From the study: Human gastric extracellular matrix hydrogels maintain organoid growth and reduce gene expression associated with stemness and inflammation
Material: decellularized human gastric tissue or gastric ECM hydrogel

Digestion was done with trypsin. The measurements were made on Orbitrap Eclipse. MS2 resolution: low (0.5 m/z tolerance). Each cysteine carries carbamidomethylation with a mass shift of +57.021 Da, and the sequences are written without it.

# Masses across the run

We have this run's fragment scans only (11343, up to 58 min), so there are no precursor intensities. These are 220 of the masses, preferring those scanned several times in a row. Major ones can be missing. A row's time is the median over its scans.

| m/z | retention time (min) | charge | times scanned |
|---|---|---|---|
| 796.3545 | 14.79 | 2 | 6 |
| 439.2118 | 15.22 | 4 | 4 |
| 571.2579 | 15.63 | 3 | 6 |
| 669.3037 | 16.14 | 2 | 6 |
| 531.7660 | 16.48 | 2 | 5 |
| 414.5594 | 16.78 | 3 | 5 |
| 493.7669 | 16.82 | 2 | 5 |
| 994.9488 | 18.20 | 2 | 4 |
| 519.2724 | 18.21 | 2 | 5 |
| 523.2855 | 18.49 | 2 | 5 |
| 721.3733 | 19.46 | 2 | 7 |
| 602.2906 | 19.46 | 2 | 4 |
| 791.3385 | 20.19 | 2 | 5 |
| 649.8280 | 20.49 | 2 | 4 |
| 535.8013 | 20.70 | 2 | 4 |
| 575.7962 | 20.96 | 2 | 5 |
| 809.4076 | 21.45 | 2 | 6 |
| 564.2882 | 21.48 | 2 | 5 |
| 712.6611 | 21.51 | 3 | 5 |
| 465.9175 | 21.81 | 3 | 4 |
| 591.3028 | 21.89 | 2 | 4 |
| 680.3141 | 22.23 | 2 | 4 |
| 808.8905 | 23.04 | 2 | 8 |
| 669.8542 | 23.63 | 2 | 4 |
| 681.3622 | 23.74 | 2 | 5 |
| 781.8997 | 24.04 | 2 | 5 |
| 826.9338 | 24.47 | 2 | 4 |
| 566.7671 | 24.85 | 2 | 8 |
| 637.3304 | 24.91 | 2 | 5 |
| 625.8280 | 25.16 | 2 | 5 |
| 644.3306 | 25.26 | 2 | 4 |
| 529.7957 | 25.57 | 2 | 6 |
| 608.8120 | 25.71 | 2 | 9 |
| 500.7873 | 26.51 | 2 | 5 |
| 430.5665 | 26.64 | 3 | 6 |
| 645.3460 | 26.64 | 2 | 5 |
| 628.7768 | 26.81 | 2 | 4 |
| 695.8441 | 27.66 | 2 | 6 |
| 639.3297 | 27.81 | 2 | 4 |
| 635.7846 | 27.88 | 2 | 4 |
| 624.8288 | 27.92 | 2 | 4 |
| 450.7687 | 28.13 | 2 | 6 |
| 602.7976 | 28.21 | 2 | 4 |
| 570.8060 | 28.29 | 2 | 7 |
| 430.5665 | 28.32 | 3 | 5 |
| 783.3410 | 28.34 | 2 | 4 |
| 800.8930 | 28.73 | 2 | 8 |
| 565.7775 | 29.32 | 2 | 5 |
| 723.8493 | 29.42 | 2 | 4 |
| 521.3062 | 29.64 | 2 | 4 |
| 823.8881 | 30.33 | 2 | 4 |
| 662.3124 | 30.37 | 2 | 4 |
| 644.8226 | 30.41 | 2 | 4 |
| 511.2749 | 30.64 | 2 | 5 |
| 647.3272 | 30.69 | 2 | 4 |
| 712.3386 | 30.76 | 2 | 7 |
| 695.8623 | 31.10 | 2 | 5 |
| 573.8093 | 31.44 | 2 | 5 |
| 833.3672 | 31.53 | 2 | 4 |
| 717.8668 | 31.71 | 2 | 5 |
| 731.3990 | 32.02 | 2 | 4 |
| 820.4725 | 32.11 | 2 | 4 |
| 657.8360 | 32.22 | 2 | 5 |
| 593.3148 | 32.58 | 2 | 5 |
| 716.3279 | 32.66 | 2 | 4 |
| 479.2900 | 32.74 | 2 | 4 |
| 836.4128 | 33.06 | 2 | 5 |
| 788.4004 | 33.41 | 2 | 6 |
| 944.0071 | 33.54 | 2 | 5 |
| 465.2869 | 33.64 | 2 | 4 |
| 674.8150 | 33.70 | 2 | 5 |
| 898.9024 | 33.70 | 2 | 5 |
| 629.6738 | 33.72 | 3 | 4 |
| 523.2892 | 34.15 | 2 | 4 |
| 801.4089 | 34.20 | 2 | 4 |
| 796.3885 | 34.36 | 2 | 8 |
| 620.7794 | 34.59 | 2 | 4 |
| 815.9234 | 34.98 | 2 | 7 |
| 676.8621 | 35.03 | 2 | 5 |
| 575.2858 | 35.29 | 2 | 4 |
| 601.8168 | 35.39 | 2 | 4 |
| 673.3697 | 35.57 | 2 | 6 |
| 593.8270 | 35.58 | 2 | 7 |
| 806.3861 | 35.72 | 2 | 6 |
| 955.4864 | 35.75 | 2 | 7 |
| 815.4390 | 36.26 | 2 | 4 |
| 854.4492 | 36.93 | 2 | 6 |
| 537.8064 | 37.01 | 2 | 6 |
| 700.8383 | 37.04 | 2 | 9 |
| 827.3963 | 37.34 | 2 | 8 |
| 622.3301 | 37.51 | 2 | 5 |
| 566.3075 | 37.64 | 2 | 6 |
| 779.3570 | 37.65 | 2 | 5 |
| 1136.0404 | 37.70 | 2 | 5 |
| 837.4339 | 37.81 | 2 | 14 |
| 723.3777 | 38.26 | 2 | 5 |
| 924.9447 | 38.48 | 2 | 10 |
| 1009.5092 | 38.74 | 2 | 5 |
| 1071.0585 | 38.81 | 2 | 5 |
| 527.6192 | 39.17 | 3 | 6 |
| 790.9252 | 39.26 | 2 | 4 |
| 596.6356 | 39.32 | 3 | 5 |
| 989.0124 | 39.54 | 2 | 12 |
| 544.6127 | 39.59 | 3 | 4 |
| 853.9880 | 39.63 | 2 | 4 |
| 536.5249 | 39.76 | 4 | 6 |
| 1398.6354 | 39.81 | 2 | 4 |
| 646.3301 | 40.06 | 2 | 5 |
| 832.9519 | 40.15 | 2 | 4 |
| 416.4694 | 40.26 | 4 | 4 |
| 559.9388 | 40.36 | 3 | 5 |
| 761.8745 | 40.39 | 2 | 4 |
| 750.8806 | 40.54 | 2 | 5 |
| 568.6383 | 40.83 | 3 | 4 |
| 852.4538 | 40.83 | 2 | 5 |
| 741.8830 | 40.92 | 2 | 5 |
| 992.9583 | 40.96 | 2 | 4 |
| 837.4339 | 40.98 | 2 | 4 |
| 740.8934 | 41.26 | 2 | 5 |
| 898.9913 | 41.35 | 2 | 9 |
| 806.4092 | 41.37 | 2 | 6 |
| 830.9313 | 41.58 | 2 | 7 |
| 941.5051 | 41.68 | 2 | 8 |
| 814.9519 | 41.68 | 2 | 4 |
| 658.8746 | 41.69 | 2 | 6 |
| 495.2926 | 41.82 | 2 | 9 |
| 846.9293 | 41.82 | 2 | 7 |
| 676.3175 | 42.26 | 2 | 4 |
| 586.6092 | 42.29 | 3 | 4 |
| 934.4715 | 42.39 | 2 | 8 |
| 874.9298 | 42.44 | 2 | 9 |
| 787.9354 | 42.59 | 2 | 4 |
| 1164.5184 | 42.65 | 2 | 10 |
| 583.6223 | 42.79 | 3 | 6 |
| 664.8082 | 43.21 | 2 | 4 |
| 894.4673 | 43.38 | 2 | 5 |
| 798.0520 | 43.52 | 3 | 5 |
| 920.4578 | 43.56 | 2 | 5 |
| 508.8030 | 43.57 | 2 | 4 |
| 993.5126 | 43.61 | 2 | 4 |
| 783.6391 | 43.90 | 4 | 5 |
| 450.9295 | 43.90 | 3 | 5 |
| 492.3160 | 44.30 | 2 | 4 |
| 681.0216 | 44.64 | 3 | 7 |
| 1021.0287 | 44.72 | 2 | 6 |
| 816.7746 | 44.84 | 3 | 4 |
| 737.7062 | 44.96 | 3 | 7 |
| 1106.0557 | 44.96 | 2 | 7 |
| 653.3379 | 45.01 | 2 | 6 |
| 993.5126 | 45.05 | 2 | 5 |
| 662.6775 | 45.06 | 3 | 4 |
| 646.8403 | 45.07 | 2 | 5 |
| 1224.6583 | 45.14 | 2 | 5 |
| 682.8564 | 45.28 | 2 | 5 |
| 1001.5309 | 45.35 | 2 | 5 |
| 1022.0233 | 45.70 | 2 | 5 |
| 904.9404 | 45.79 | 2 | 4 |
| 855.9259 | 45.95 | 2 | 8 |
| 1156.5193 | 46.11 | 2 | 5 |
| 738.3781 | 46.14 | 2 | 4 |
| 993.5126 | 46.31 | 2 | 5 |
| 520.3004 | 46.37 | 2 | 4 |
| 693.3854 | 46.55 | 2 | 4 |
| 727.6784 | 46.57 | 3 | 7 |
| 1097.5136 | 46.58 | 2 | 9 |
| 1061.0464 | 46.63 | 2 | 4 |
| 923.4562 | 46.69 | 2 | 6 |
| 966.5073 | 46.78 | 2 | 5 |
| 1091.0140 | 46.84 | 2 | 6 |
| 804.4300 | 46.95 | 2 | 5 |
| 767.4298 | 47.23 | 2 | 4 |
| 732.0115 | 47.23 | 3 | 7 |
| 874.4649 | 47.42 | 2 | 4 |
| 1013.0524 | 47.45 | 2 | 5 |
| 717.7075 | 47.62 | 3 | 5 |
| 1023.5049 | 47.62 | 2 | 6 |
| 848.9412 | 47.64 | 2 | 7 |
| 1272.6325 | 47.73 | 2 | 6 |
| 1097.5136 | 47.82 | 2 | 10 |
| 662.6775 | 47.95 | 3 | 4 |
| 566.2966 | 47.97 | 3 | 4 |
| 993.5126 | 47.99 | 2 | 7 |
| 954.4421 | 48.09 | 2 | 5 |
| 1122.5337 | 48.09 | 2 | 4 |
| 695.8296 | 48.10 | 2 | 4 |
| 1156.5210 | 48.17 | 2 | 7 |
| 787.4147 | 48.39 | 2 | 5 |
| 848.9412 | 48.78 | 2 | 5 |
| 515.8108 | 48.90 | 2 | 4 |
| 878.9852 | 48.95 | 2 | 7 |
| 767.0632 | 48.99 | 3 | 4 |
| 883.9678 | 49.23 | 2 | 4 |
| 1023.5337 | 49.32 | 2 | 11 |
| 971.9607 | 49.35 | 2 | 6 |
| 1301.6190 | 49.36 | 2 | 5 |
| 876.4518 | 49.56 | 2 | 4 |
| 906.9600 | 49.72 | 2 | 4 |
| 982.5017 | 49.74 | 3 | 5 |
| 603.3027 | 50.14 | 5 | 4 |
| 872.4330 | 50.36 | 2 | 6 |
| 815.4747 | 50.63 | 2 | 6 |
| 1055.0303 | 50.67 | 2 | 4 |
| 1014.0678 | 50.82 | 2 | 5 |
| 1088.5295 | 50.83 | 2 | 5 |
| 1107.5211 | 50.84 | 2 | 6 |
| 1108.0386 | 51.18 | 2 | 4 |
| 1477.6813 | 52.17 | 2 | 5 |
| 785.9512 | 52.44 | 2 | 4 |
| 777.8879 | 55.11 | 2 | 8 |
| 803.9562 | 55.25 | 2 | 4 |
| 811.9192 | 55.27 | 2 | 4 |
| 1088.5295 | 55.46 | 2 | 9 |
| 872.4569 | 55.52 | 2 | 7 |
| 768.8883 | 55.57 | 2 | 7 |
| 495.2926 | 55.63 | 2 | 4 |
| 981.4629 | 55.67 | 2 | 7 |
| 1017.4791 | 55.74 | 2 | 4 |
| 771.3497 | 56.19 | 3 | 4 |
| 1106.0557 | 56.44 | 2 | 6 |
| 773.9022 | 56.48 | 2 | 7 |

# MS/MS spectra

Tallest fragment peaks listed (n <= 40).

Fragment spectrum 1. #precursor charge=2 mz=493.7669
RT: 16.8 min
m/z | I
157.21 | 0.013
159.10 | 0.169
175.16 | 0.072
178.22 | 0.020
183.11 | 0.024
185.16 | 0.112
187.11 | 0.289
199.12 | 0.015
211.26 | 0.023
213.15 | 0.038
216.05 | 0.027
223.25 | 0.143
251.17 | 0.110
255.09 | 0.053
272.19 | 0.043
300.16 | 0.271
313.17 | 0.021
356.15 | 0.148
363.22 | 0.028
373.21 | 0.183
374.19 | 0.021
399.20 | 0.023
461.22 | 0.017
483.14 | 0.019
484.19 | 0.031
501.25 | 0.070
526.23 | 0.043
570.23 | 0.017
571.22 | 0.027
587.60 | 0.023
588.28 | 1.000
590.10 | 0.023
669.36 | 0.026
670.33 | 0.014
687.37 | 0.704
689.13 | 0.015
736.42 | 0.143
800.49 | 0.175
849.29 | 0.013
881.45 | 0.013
Assigned peaks:
  175.16 y1 +R
  373.21 y3 +PT
  501.25 y4 +Q
  251.17 y4²⁺
  588.28 y5 +S
  687.37 y6 +V
  800.49 y7 +L
  187.11 b2 +DA
  300.16 b3 +L
  399.20 b4 +V
  356.15 y3-NH3
  484.19 y4-NH3
  571.22 y5-NH3
  669.36 y6-H2O
  159.10 a2
  272.19 a3
  374.19 y3 iso1
Candidate sequences:
1. DALVSQPTR	high, 98%
From: Collagen alpha-1(XIV) chain (COL14A1, Q05707)

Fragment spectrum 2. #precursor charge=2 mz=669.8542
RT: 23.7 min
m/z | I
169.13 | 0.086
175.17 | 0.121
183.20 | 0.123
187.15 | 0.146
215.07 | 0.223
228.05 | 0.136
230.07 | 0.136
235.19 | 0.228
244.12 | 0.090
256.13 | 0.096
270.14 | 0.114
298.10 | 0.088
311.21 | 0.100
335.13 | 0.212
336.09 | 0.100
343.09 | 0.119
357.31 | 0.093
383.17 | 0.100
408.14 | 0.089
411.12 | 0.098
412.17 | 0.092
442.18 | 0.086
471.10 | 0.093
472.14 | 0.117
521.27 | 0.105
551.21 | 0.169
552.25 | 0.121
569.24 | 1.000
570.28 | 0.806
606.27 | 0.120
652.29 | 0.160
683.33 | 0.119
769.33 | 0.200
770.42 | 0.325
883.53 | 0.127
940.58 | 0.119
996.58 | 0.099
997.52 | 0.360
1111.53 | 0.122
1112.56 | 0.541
Assigned peaks:
  335.13 y3 +STK
  472.14 y4 +H
  569.24 y5 +P
  769.33 y7 +SI
  442.18 y8²⁺ +L
  996.58 y10 +GG
  1111.53 y11 +D
  228.05 b3 +GAV
  343.09 b4 +D
  770.42 b9
  230.07 y2-H2O
  551.21 y5-H2O
Candidate sequences:
1. GAVDGGLSIPHSTK	high, 99%
From: Large ribosomal subunit protein uL18 (RPL5, P46777)

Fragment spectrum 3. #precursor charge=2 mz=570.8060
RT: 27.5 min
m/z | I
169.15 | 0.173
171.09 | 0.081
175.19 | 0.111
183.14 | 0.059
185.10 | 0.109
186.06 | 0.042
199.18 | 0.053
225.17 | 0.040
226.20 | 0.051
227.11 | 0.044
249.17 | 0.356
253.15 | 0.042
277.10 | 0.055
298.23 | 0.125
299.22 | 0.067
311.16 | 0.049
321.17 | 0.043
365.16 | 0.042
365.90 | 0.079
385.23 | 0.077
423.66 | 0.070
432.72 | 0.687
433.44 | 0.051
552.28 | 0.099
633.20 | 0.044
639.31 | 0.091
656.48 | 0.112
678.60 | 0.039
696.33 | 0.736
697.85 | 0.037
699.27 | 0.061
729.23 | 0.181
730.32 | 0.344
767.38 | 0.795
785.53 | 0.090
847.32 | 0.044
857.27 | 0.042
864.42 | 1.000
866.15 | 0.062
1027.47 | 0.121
Assigned peaks:
  175.19 y1 +R
  552.28 y4 +TIY
  639.31 y5 +S
  696.33 y6 +G
  767.38 y7 +A
  864.42 y8 +P
  432.72 y8²⁺
  1027.47 y9 +Y
  277.10 b2 +LY
  321.17 y2-NH3
  311.16 y5-H2O²⁺
  847.32 y8-NH3
  423.66 y8-H2O²⁺
  785.53 b8-H2O
  249.17 a2
Candidate sequences:
1. LYPAGSTIYR	high, 99%
From: Mucin-5AC (MUC5AC, P98088)

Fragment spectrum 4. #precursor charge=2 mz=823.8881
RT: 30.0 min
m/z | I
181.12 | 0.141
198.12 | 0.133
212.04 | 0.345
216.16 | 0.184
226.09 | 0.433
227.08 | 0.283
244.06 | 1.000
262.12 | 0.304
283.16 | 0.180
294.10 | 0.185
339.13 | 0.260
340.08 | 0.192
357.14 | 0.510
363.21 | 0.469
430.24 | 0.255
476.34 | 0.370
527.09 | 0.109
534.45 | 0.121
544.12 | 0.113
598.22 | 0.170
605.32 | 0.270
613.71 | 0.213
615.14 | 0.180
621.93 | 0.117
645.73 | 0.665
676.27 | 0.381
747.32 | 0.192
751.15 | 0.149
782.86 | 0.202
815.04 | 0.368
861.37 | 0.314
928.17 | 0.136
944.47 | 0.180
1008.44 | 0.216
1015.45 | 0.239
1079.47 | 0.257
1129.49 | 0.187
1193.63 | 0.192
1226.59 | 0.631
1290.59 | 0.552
Assigned peaks:
  262.12 y2 +DK
  363.21 y3 +T
  476.34 y4 +I
  605.32 y5 +E
  676.27 y6 +A
  747.32 y7 +A
  861.37 y8 +N
  1008.44 y9 +M[Oxidation]
  1079.47 y10 +A
  1193.63 y11 +N
  1290.59 y12 +P
  645.73 y12²⁺
  244.06 b2 +QD
  357.14 b3 +L
  226.09 b2-H2O
  339.13 b3-H2O
  216.16 a2
  815.04 precursor-H2O²⁺
Candidate sequences:
1. QDLPNAM[Oxidation]NAAEITDK	high, 99%
From: ADP-ribosylation factor 1 (ARF1, P84077) (or a close relative)

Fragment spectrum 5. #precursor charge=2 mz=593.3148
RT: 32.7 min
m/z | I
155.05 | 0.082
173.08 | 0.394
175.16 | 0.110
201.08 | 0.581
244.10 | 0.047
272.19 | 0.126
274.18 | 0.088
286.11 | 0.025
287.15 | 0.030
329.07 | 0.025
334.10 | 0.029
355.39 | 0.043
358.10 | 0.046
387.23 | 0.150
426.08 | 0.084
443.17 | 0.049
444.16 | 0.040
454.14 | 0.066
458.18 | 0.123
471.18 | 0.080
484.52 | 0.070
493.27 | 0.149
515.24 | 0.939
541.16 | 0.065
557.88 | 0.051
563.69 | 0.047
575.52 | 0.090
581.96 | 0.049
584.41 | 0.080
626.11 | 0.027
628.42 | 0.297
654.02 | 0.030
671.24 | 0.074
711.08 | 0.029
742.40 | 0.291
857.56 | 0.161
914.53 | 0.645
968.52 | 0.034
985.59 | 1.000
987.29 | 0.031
Assigned peaks:
  175.16 y1 +R
  274.18 y2 +V
  387.23 y3 +L
  458.18 y4 +A
  515.24 y5 +G
  628.42 y6 +L
  742.40 y7 +N
  857.56 y8 +D
  914.53 y9 +G
  985.59 y10 +A
  493.27 y10²⁺
  557.88 y11²⁺ +E
  201.08 b2 +AE
  272.19 b3 +A
  329.07 b4 +G
  671.24 b7 +DNL
  968.52 y10-NH3
  426.08 b5-H2O
  541.16 b6-NH3
  173.08 a2
  244.10 a3
  584.41 precursor-H2O²⁺
Candidate sequences:
1. AEAGDNLGALVR	high, 99%
From: Elongation factor Tu, mitochondrial (TUFM, P49411)

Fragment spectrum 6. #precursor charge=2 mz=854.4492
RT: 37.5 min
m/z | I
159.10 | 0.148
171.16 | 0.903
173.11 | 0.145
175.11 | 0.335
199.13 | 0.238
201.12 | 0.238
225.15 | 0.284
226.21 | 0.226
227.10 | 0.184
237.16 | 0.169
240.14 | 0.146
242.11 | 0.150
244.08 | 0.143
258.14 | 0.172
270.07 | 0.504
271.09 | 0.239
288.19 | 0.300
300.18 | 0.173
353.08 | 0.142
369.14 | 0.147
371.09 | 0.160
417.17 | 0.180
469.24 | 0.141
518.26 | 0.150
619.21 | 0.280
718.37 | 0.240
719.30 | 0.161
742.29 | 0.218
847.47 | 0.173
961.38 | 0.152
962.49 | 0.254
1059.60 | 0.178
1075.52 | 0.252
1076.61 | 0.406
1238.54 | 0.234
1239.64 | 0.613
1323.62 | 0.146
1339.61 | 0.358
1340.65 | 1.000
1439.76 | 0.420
Assigned peaks:
  175.11 y1 +R
  288.19 y2 +I
  417.17 y3 +E
  518.26 y4 +T
  619.21 y5 +T
  718.37 y6 +V
  847.47 y7 +E
  961.38 y8 +N
  1075.52 y9 +N
  1238.54 y10 +Y
  1339.61 y11 +T
  171.16 b2 +VA
  270.07 b3 +V
  369.14 b4 +V
  242.11 a3
  962.49 a9
Candidate sequences:
1. VAVVTYNNEVTTEIR	high, 99%
From: Collagen alpha-3(VI) chain (COL6A3, P12111)

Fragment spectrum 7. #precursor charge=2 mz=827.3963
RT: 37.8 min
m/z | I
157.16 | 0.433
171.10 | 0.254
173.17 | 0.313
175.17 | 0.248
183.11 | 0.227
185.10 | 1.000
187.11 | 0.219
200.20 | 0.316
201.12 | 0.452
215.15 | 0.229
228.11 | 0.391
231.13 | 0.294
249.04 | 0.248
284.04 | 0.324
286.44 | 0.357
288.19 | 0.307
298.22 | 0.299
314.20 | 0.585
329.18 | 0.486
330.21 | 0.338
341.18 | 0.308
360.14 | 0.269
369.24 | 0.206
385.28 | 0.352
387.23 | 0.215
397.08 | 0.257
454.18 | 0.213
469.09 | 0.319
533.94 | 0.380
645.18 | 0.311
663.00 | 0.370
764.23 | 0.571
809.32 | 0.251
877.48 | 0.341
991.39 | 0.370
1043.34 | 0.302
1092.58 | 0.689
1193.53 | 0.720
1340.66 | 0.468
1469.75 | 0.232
Assigned peaks:
  533.94 y4
  764.23 y6 +TE
  877.48 y7 +L
  991.39 y8 +N
  1092.58 y9 +T
  1193.53 y10 +T
  1340.66 y11 +F
  1469.75 y12 +E
  185.10 b2 +IA
  314.20 b3 +E
  387.23 y3-H2O
  157.16 a2
  645.18 b6-H2O or y5-H2O
  663.00 y5 or b6
Candidate sequences:
1. IAEFTTNLTEEEEK	high, 99%
From: Myosin-9 (MYH9, P35579)

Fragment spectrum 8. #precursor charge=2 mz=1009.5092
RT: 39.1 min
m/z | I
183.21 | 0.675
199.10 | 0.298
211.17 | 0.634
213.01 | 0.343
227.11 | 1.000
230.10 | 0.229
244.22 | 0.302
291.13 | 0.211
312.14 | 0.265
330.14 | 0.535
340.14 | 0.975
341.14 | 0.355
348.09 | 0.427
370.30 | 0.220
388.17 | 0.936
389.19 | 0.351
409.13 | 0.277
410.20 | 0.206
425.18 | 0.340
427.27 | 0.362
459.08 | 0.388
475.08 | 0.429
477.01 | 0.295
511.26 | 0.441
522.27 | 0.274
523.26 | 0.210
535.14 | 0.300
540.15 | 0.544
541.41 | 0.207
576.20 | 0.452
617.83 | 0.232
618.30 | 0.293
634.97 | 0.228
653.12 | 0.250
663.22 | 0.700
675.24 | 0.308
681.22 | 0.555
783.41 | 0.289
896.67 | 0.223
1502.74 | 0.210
Assigned peaks:
  291.13 y3 +SGK
  388.17 y4 +P
  475.08 y5 +S
  576.20 y6 +T
  675.24 y7 +V
  783.41 y15²⁺
  211.17 b2 +IP
  340.14 b3 +E
  540.15 b5 +IS
  653.12 b6 +I
  522.27 b5-H2O
  183.21 a2
  312.14 a3
  425.18 a4
  389.19 y4 iso1
Candidate sequences:
1. IPEISIQDM[Oxidation]TAQVTSPSGK	high, 99%
From: Filamin-A (FLNA, P21333)

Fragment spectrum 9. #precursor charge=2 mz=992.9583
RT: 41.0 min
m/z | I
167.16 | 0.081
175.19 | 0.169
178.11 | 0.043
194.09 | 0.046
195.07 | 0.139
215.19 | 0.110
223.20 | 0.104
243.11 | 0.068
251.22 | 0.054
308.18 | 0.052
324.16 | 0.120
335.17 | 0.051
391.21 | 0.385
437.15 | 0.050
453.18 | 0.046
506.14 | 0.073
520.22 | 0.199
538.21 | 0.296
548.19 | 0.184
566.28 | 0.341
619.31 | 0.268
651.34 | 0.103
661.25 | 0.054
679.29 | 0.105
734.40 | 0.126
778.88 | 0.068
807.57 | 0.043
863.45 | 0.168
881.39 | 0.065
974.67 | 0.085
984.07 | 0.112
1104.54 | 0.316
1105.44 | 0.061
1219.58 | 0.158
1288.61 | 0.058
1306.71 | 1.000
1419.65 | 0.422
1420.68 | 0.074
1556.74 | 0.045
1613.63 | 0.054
Assigned peaks:
  175.19 y1 +R
  391.21 y3 +SE
  506.14 y4 +D
  619.31 y5 +L
  734.40 y6 +D
  1104.54 y9 +LQE
  1219.58 y10 +D
  1306.71 y11 +S
  1419.65 y12 +I
  1556.74 y13 +H
  778.88 y13²⁺
  1613.63 y14 +G
  807.57 y14²⁺
  243.11 b2 +EL
  566.28 b5 +EGH
  679.29 b6 +I
  881.39 b8 +SD
  1288.61 y11-H2O
  548.19 b5-H2O
  661.25 b6-H2O
  215.19 a2
  538.21 a5
  651.34 a6
  863.45 y7 or b8-H2O
  984.07 precursor-H2O²⁺
  1420.68 y12 iso1
Candidate sequences:
1. ELEGHISDLQEDLDSER	high, 99%
From: Myosin-11 (MYH11, P35749)

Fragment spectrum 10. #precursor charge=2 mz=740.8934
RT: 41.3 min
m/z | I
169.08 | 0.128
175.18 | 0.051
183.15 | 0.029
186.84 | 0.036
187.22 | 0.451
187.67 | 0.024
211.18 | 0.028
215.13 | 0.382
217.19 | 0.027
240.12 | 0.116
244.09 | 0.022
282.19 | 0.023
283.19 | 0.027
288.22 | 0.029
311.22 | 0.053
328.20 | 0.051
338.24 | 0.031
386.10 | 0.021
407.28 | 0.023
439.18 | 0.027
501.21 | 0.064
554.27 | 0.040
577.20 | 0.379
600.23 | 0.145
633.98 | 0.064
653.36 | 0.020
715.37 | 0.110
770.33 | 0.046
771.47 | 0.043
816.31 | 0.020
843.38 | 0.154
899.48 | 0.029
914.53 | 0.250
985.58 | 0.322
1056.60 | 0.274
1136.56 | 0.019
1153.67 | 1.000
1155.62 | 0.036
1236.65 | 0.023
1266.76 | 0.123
Assigned peaks:
  175.18 y1 +R
  338.24 y2 +Y
  501.21 y3 +Y
  600.23 y4 +V
  715.37 y5 +D
  843.38 y6 +Q
  914.53 y7 +A
  985.58 y8 +A
  1056.60 y9 +A
  1153.67 y10 +P
  577.20 y10²⁺
  1266.76 y11 +L
  633.98 y11²⁺
  215.13 b2 +TI
  328.20 b3 +L
  1136.56 y10-NH3
  407.28 b4-H2O
  187.22 a2
Candidate sequences:
1. TILPAAAQDVYYR	high, 99%
From: Dolichyl-diphosphooligosaccharide--protein glycosyltransferase subunit 1 (RPN1, P04843)

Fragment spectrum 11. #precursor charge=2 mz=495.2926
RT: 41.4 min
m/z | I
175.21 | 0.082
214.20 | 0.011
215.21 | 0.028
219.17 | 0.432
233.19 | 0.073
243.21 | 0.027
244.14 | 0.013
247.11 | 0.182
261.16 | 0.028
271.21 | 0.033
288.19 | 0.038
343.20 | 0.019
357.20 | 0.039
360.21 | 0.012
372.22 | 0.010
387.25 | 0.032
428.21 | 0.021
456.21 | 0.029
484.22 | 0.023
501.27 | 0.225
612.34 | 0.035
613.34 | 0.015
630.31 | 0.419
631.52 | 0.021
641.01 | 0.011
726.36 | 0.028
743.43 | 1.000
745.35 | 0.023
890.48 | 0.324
Assigned peaks:
  175.21 y1 +R
  288.19 y2 +I
  387.25 y3 +V
  501.27 y4 +N
  630.31 y5 +E
  743.43 y6 +L
  890.48 y7 +F
  247.11 b2 +VF
  360.21 b3 +L
  271.21 y2-NH3
  484.22 y4-NH3
  612.34 y5-H2O
  726.36 y6-NH3
  219.17 a2
Candidate sequences:
1. VFLENVIR	high, 99%
From: Histone H4 (H4C1, P62805)

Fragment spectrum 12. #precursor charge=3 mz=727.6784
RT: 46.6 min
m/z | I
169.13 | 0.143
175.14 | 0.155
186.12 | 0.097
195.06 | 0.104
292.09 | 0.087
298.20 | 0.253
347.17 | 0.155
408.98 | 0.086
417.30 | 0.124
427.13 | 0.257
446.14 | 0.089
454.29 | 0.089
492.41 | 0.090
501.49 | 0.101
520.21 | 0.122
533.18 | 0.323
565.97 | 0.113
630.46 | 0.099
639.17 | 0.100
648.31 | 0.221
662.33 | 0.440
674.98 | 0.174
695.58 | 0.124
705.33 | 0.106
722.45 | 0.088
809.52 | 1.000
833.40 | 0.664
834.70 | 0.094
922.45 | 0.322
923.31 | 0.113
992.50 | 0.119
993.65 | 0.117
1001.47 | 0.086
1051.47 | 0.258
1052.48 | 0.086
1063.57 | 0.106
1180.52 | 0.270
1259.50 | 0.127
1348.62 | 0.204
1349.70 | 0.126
Assigned peaks:
  175.14 y1 +R
  347.17 y3 +GD
  446.14 y4 +V
  533.18 y5 +S
  662.33 y6 +E
  809.52 y7 +F
  922.45 y8 +I
  1051.47 y9 +E
  1180.52 y10 +E
  1348.62 y12 +PA
  674.98 y12²⁺
  195.06 b2 +GH
  292.09 b3 +P
  520.21 b5 +DL
  648.31 b6 +Q
  705.33 b7 +G
  833.40 b8 +Q
  417.30 b8²⁺
  1001.47 b10 +PA
  501.49 b10²⁺
  565.97 b11²⁺ +E
  1259.50 b12 +E
  630.46 b12²⁺
  492.41 b10-H2O²⁺
  923.31 y8 iso1
  1052.48 y9 iso1
  1349.70 y12 iso1
Candidate sequences:
1. GHPDLQGQPAEEIFESVGDR	high, 99%
From: Protein ERGIC-53 (LMAN1, P49257)

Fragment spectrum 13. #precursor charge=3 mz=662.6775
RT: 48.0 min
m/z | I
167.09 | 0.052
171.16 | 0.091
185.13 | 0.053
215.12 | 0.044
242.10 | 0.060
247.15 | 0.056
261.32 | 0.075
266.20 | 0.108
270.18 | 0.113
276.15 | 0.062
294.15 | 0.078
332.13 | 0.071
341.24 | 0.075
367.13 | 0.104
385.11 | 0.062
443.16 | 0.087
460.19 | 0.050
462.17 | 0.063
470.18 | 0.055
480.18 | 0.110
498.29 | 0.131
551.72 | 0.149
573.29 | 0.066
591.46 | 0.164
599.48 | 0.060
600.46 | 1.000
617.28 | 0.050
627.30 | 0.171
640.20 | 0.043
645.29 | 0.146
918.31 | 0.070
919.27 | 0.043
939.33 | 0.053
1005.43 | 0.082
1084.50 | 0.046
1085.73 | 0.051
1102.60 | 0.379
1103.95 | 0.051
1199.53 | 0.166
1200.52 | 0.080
Assigned peaks:
  332.13 y3 +ANK
  460.19 y4 +Q
  573.29 y5 +L
  918.31 y8 +SEE
  1005.43 y9 +S
  1102.60 y10 +P
  551.72 y10²⁺
  1199.53 y11 +P
  600.46 y11²⁺
  640.20 b7
  1084.50 y10-H2O
  591.46 y11-H2O²⁺
  443.16 y4-NH3 or b9²⁺
  919.27 y8 iso1
  1200.52 y11 iso1
Candidate sequences:
1. AAPSVTLFPPSSEELQANK	high, 99%
From: Immunoglobulin lambda constant 2 (IGLC2, P0DOY2) (or a close relative)

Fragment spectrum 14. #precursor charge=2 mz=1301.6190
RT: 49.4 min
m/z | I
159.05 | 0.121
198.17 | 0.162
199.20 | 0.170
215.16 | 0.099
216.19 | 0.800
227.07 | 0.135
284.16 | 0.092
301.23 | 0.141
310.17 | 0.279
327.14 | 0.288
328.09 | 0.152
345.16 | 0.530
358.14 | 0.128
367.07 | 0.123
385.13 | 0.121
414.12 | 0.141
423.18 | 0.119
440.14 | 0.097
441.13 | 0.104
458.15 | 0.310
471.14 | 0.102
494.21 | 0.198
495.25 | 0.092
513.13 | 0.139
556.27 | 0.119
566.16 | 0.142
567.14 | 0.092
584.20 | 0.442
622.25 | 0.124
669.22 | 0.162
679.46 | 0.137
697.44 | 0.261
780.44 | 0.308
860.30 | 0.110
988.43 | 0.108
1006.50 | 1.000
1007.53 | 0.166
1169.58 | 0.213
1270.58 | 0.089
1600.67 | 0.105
Assigned peaks:
  310.17 y2 +YK
  423.18 y3 +I
  494.21 y4 +A
  622.25 y5 +Q
  780.44 y7 +GT
  1006.50 y9 +PE
  1169.58 y10 +Y
  1270.58 y11 +T
  1600.67 y14 +SDQ
  216.19 b2 +NT
  345.16 b3 +E
  458.15 b4 +I
  988.43 y9-H2O
  198.17 b2-H2O
  199.20 b2-NH3
  327.14 b3-H2O
  440.14 b4-H2O
  441.13 b4-NH3
  159.05 imm(W)
  1007.53 y9 iso1
Candidate sequences:
1. NTEILTGSWSDQTYPEGTQAIYK	high, 99%
From: Complement factor H (CFH, P08603)

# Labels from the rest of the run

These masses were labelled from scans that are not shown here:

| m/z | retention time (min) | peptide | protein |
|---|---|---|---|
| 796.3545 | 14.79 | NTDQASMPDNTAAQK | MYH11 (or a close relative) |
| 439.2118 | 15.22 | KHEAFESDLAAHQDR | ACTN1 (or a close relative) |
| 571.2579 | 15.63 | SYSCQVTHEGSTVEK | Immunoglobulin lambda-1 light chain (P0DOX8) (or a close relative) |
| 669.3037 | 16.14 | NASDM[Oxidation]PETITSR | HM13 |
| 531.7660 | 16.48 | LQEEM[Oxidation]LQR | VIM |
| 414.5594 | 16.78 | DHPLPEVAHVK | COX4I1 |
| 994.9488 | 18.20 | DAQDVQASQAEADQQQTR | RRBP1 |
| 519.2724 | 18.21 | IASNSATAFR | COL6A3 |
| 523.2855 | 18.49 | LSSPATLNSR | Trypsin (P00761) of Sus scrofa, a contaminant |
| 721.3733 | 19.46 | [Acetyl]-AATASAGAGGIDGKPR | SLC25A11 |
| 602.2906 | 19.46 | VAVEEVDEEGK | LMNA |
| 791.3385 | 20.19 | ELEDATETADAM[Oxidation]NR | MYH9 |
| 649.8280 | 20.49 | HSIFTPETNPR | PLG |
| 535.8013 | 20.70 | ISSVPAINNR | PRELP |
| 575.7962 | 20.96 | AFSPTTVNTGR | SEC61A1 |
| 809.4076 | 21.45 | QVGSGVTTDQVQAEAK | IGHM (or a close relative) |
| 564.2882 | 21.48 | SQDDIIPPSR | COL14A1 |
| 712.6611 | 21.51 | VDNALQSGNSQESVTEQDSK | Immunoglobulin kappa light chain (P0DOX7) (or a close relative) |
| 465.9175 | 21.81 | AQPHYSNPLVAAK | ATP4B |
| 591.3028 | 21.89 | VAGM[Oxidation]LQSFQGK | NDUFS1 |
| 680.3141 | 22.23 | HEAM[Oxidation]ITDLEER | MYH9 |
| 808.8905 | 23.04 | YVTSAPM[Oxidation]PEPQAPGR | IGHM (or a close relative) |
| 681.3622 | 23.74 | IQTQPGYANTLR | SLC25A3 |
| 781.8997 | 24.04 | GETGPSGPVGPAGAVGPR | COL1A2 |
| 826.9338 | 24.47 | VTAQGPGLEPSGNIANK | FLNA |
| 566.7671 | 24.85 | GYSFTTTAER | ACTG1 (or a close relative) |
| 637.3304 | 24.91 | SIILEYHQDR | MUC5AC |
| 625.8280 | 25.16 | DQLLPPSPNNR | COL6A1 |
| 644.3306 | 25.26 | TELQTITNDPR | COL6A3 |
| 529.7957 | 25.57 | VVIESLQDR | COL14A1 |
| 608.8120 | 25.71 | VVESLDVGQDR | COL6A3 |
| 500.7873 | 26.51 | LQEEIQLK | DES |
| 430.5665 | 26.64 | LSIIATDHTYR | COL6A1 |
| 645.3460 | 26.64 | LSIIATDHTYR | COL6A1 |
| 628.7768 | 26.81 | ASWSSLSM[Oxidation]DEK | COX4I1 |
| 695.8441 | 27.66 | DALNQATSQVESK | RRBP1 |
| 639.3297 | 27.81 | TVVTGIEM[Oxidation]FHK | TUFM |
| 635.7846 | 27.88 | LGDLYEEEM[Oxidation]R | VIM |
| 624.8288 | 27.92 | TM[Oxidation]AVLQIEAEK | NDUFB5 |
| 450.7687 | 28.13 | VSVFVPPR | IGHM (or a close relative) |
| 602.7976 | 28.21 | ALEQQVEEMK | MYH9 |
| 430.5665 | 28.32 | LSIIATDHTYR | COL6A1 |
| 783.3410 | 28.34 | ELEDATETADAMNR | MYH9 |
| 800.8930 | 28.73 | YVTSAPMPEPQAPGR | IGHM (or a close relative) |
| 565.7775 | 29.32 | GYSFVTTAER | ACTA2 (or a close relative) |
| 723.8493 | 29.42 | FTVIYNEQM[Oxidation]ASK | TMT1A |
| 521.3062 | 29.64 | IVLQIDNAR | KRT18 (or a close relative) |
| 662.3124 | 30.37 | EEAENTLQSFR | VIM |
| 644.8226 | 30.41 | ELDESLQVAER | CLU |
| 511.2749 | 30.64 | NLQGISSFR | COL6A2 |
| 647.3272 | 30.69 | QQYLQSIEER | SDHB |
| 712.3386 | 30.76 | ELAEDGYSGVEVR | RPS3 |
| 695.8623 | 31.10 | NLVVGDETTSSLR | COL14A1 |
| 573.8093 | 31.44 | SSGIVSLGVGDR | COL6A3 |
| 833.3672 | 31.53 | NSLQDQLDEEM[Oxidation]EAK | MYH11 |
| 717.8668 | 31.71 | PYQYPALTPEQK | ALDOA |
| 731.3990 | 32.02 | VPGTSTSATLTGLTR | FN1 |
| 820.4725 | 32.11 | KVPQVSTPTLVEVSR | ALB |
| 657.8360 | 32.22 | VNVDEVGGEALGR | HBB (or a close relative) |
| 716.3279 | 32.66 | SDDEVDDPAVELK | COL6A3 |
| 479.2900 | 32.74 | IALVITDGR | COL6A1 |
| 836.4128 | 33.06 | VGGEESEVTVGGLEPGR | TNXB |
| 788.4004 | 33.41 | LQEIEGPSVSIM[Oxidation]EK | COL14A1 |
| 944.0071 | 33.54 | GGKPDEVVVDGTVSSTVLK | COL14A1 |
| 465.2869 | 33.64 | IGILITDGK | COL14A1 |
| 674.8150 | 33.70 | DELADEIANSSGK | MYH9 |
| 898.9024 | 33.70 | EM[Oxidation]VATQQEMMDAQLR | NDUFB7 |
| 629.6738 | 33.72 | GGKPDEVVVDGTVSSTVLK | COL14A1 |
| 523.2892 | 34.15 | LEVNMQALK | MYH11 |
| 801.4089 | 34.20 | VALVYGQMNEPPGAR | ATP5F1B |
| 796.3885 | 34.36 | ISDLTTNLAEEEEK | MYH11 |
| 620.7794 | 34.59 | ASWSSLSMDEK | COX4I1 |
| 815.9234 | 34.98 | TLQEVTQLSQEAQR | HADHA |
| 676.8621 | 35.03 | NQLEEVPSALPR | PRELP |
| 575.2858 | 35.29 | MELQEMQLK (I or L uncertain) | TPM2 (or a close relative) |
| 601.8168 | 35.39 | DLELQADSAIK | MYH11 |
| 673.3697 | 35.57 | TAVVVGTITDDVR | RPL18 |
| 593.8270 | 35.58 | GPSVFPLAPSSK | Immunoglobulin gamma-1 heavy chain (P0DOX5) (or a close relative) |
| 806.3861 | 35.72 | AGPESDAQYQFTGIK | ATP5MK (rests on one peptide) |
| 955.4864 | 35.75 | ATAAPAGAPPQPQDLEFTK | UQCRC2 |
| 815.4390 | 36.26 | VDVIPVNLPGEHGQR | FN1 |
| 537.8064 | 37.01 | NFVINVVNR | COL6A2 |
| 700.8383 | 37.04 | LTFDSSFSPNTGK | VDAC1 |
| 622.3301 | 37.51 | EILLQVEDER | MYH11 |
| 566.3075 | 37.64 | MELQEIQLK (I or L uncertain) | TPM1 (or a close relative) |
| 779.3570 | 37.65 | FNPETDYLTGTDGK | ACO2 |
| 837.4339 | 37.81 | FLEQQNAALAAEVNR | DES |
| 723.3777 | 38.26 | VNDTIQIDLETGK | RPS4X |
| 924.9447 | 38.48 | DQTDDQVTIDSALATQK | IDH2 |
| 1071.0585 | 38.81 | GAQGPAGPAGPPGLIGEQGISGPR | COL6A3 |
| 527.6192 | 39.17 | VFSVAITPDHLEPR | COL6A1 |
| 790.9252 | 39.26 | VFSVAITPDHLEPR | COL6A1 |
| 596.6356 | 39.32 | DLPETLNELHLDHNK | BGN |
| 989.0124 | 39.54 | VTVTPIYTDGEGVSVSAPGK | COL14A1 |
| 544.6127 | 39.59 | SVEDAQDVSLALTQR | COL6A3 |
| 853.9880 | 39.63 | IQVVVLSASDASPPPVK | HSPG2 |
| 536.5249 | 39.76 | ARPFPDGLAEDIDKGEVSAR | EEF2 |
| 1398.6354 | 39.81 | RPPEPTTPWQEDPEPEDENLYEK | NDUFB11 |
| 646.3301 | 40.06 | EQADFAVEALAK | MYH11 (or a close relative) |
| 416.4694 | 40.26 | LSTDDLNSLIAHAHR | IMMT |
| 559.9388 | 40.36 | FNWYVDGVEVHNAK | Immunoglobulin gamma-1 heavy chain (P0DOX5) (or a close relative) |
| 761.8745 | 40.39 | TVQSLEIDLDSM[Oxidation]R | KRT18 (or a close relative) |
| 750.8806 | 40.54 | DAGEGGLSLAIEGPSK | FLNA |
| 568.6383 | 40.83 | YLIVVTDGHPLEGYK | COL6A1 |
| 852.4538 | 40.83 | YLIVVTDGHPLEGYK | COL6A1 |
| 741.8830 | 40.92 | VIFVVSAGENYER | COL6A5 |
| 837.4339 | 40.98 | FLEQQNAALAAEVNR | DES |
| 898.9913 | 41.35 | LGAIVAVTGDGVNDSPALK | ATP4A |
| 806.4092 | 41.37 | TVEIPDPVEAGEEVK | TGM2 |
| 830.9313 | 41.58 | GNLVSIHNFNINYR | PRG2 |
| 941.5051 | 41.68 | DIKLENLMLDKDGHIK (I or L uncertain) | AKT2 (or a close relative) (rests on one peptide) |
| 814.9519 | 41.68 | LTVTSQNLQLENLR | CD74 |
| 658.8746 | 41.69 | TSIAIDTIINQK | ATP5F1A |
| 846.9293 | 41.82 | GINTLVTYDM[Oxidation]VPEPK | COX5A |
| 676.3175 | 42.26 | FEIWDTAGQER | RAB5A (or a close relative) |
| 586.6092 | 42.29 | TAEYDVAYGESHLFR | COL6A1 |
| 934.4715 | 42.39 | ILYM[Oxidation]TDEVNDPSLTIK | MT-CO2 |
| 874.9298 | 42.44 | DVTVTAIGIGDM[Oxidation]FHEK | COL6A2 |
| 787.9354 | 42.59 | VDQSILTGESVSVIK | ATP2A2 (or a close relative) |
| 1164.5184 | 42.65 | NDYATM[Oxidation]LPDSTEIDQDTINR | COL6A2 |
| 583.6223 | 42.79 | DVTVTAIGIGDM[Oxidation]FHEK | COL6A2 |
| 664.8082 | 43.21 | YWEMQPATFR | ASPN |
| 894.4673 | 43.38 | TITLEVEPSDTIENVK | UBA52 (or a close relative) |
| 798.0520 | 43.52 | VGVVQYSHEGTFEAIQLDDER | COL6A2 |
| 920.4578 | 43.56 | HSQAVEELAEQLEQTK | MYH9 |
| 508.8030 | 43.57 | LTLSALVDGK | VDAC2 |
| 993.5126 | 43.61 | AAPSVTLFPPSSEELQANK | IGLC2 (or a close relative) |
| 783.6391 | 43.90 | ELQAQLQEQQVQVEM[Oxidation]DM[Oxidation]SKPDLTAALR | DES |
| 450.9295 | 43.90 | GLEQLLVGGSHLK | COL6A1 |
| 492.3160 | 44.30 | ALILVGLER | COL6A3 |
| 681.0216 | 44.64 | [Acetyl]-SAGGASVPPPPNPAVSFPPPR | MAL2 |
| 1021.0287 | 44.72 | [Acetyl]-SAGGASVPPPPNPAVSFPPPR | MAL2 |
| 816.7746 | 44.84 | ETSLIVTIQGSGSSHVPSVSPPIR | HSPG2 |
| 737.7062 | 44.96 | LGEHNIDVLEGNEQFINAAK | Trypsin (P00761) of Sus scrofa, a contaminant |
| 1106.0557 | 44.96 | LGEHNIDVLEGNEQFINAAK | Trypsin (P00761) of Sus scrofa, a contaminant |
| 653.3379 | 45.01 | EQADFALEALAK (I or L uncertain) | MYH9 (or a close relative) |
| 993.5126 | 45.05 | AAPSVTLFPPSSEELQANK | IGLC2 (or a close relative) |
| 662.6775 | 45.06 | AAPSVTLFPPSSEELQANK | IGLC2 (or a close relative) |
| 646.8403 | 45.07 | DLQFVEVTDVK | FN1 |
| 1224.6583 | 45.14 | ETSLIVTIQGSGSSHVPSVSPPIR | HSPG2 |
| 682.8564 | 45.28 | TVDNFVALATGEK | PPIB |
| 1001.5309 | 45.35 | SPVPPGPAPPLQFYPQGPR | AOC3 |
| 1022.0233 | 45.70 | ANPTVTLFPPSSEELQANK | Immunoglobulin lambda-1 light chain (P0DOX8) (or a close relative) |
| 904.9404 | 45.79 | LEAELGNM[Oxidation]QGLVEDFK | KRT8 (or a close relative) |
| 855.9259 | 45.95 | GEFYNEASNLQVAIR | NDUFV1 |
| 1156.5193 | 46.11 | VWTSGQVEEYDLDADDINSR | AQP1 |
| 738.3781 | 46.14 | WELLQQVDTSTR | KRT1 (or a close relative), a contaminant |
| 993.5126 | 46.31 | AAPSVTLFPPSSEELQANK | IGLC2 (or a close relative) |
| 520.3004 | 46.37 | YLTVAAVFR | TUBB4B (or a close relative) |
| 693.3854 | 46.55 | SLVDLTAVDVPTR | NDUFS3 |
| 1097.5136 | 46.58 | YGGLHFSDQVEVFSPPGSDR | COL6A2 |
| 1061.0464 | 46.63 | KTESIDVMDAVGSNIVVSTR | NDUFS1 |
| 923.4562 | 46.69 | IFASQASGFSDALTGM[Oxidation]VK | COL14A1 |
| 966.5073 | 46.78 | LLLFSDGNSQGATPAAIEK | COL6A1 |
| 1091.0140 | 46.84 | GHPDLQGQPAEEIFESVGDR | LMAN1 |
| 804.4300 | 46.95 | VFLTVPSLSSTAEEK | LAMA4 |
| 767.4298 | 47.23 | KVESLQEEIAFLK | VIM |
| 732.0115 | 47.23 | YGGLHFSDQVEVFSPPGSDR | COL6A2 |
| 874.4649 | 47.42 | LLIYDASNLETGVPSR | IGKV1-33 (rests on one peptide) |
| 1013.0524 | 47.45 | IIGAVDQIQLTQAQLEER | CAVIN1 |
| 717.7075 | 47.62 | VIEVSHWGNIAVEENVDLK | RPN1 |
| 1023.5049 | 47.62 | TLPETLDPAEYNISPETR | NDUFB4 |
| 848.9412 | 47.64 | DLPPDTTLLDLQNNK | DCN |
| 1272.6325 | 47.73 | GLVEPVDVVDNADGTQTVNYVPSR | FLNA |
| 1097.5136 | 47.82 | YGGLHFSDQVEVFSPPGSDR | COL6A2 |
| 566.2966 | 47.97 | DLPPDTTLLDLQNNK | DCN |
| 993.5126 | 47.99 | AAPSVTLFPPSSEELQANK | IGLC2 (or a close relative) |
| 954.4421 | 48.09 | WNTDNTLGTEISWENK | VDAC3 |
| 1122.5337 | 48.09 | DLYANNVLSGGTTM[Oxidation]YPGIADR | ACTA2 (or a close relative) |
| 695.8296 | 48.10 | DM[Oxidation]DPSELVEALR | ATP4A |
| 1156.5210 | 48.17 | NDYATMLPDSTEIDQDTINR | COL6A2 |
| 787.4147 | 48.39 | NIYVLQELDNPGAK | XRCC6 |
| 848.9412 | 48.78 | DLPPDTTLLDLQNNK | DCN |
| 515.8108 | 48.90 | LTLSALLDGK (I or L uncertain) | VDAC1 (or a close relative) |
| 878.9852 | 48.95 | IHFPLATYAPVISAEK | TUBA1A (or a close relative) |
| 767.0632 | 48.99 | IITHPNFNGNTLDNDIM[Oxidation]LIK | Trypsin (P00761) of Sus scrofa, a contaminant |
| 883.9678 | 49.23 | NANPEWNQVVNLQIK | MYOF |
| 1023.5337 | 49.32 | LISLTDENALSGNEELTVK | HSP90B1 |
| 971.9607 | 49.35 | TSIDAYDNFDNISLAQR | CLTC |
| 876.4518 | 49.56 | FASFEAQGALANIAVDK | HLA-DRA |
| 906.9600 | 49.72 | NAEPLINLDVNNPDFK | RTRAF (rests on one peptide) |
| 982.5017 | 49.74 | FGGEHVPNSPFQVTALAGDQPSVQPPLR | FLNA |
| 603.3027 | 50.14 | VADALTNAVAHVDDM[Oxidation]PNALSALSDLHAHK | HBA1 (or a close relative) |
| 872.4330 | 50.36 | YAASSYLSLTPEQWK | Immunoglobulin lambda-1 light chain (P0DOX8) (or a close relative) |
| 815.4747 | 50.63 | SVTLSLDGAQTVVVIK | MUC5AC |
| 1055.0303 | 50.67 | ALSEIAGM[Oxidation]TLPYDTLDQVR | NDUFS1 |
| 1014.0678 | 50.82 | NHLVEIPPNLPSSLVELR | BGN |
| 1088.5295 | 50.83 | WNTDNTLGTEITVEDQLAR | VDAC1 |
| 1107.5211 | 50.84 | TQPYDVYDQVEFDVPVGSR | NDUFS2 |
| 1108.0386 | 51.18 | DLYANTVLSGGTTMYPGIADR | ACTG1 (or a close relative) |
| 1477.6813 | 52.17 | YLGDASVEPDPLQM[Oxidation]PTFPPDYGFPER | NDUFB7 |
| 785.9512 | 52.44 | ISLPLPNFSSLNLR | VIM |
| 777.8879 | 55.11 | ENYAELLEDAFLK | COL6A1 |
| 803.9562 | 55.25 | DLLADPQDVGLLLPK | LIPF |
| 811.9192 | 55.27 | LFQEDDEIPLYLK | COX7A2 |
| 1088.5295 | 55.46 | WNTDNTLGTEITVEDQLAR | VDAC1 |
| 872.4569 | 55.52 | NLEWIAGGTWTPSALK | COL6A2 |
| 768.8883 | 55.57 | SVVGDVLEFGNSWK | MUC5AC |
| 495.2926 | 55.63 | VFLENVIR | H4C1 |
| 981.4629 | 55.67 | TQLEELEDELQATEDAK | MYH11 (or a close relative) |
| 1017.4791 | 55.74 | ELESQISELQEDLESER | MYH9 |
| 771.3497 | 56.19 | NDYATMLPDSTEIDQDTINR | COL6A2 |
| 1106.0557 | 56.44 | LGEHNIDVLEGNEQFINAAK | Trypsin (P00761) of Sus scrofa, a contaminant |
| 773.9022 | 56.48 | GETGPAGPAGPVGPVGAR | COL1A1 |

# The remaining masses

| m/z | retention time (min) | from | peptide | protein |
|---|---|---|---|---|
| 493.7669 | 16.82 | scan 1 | DALVSQPTR | COL14A1 |
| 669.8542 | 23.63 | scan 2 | GAVDGGLSIPHSTK | RPL5 |
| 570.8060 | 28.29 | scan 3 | LYPAGSTIYR | MUC5AC |
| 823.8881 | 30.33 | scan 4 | QDLPNAM[Oxidation]NAAEITDK | ARF1 (or a close relative) |
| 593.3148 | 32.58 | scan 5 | AEAGDNLGALVR | TUFM |
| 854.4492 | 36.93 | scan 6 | VAVVTYNNEVTTEIR | COL6A3 |
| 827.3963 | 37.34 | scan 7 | IAEFTTNLTEEEEK | MYH9 |
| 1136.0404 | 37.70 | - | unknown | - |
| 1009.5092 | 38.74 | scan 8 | IPEISIQDM[Oxidation]TAQVTSPSGK | FLNA |
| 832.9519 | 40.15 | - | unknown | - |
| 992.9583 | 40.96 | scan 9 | ELEGHISDLQEDLDSER | MYH11 |
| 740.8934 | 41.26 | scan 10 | TILPAAAQDVYYR | RPN1 |
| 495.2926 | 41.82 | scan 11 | VFLENVIR | H4C1 |
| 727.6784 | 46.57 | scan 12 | GHPDLQGQPAEEIFESVGDR | LMAN1 |
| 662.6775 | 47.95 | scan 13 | AAPSVTLFPPSSEELQANK | IGLC2 (or a close relative) |
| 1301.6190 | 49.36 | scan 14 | NTEILTGSWSDQTYPEGTQAIYK | CFH |

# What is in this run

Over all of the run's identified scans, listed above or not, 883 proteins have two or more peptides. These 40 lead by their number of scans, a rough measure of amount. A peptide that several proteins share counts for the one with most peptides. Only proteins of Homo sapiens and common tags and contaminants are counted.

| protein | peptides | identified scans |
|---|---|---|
| Myosin-11 (MYH11, P35749) | 76 | 247 |
| Collagen alpha-3(VI) chain (COL6A3, P12111) | 69 | 239 |
| Myosin-9 (MYH9, P35579) | 60 | 204 |
| Filamin-A (FLNA, P21333) | 67 | 181 |
| Collagen alpha-2(VI) chain (COL6A2, P12110) | 18 | 149 |
| Collagen alpha-1(XIV) chain (COL14A1, Q05707) | 34 | 141 |
| Spectrin beta chain, non-erythrocytic 1 (SPTBN1, Q01082) | 53 | 127 |
| Basement membrane-specific heparan sulfate proteoglycan core protein (HSPG2, P98160) | 44 | 116 |
| Mucin-5AC (MUC5AC, P98088) | 35 | 116 |
| Collagen alpha-1(VI) chain (COL6A1, P12109) | 20 | 116 |
| Spectrin alpha chain, non-erythrocytic 1 (SPTAN1, Q13813) | 60 | 110 |
| Endoplasmin (HSP90B1, P14625) | 28 | 100 |
| Vimentin (VIM, P08670) | 26 | 86 |
| Cytoplasmic dynein 1 heavy chain 1 (DYNC1H1, Q14204) | 56 | 80 |
| Actin, cytoplasmic 2 (ACTG1, P63261) (or a close relative) | 12 | 74 |
| Tenascin-X (TNXB, P22105) | 41 | 73 |
| Potassium-transporting ATPase alpha chain 1 (ATP4A, P20648) | 27 | 71 |
| Non-selective voltage-gated ion channel VDAC1 (VDAC1, P21796) | 11 | 70 |
| Prelamin-A/C (LMNA, P02545) | 28 | 66 |
| Plectin (PLEC, Q15149) | 47 | 65 |
| Fibronectin (FN1, P02751) | 24 | 64 |
| Histone H4 (H4C1, P62805) | 6 | 64 |
| Alpha-actinin-1 (ACTN1, P12814) | 28 | 63 |
| EMILIN-1 (EMILIN1, Q9Y6C2) | 24 | 63 |
| Desmin (DES, P17661) | 17 | 63 |
| Keratin, type II cytoskeletal 8 (KRT8, P05787) | 22 | 62 |
| ATP synthase F(1) complex subunit beta, mitochondrial (ATP5F1B, P06576) | 14 | 61 |
| Clathrin heavy chain 1 (CLTC, Q00610) | 29 | 60 |
| NADH-ubiquinone oxidoreductase 75 kDa subunit, mitochondrial (NDUFS1, P28331) | 19 | 57 |
| Collagen alpha-5(VI) chain (COL6A5, A8TX70) | 29 | 55 |
| Ribosome-binding protein 1 (RRBP1, Q9P2E9) | 26 | 53 |
| Immunoglobulin heavy constant mu (IGHM, P01871) | 9 | 52 |
| Trypsin (P00761, Sus scrofa), a common contaminant | 5 | 49 |
| Collagen alpha-1(XII) chain (COL12A1, Q99715) | 26 | 48 |
| Keratin, type II cytoskeletal 1 (KRT1, P04264), a common contaminant | 17 | 45 |
| Tubulin beta-4B chain (TUBB4B, P68371) | 12 | 45 |
| Nuclear mitotic apparatus protein 1 (NUMA1, Q14980) | 23 | 44 |
| Keratin, type I cytoskeletal 18 (KRT18, P05783) | 18 | 44 |
| NAD(P) transhydrogenase, mitochondrial (NNT, Q13423) | 18 | 44 |
| Isocitrate dehydrogenase [NADP], mitochondrial (IDH2, P48735) | 15 | 44 |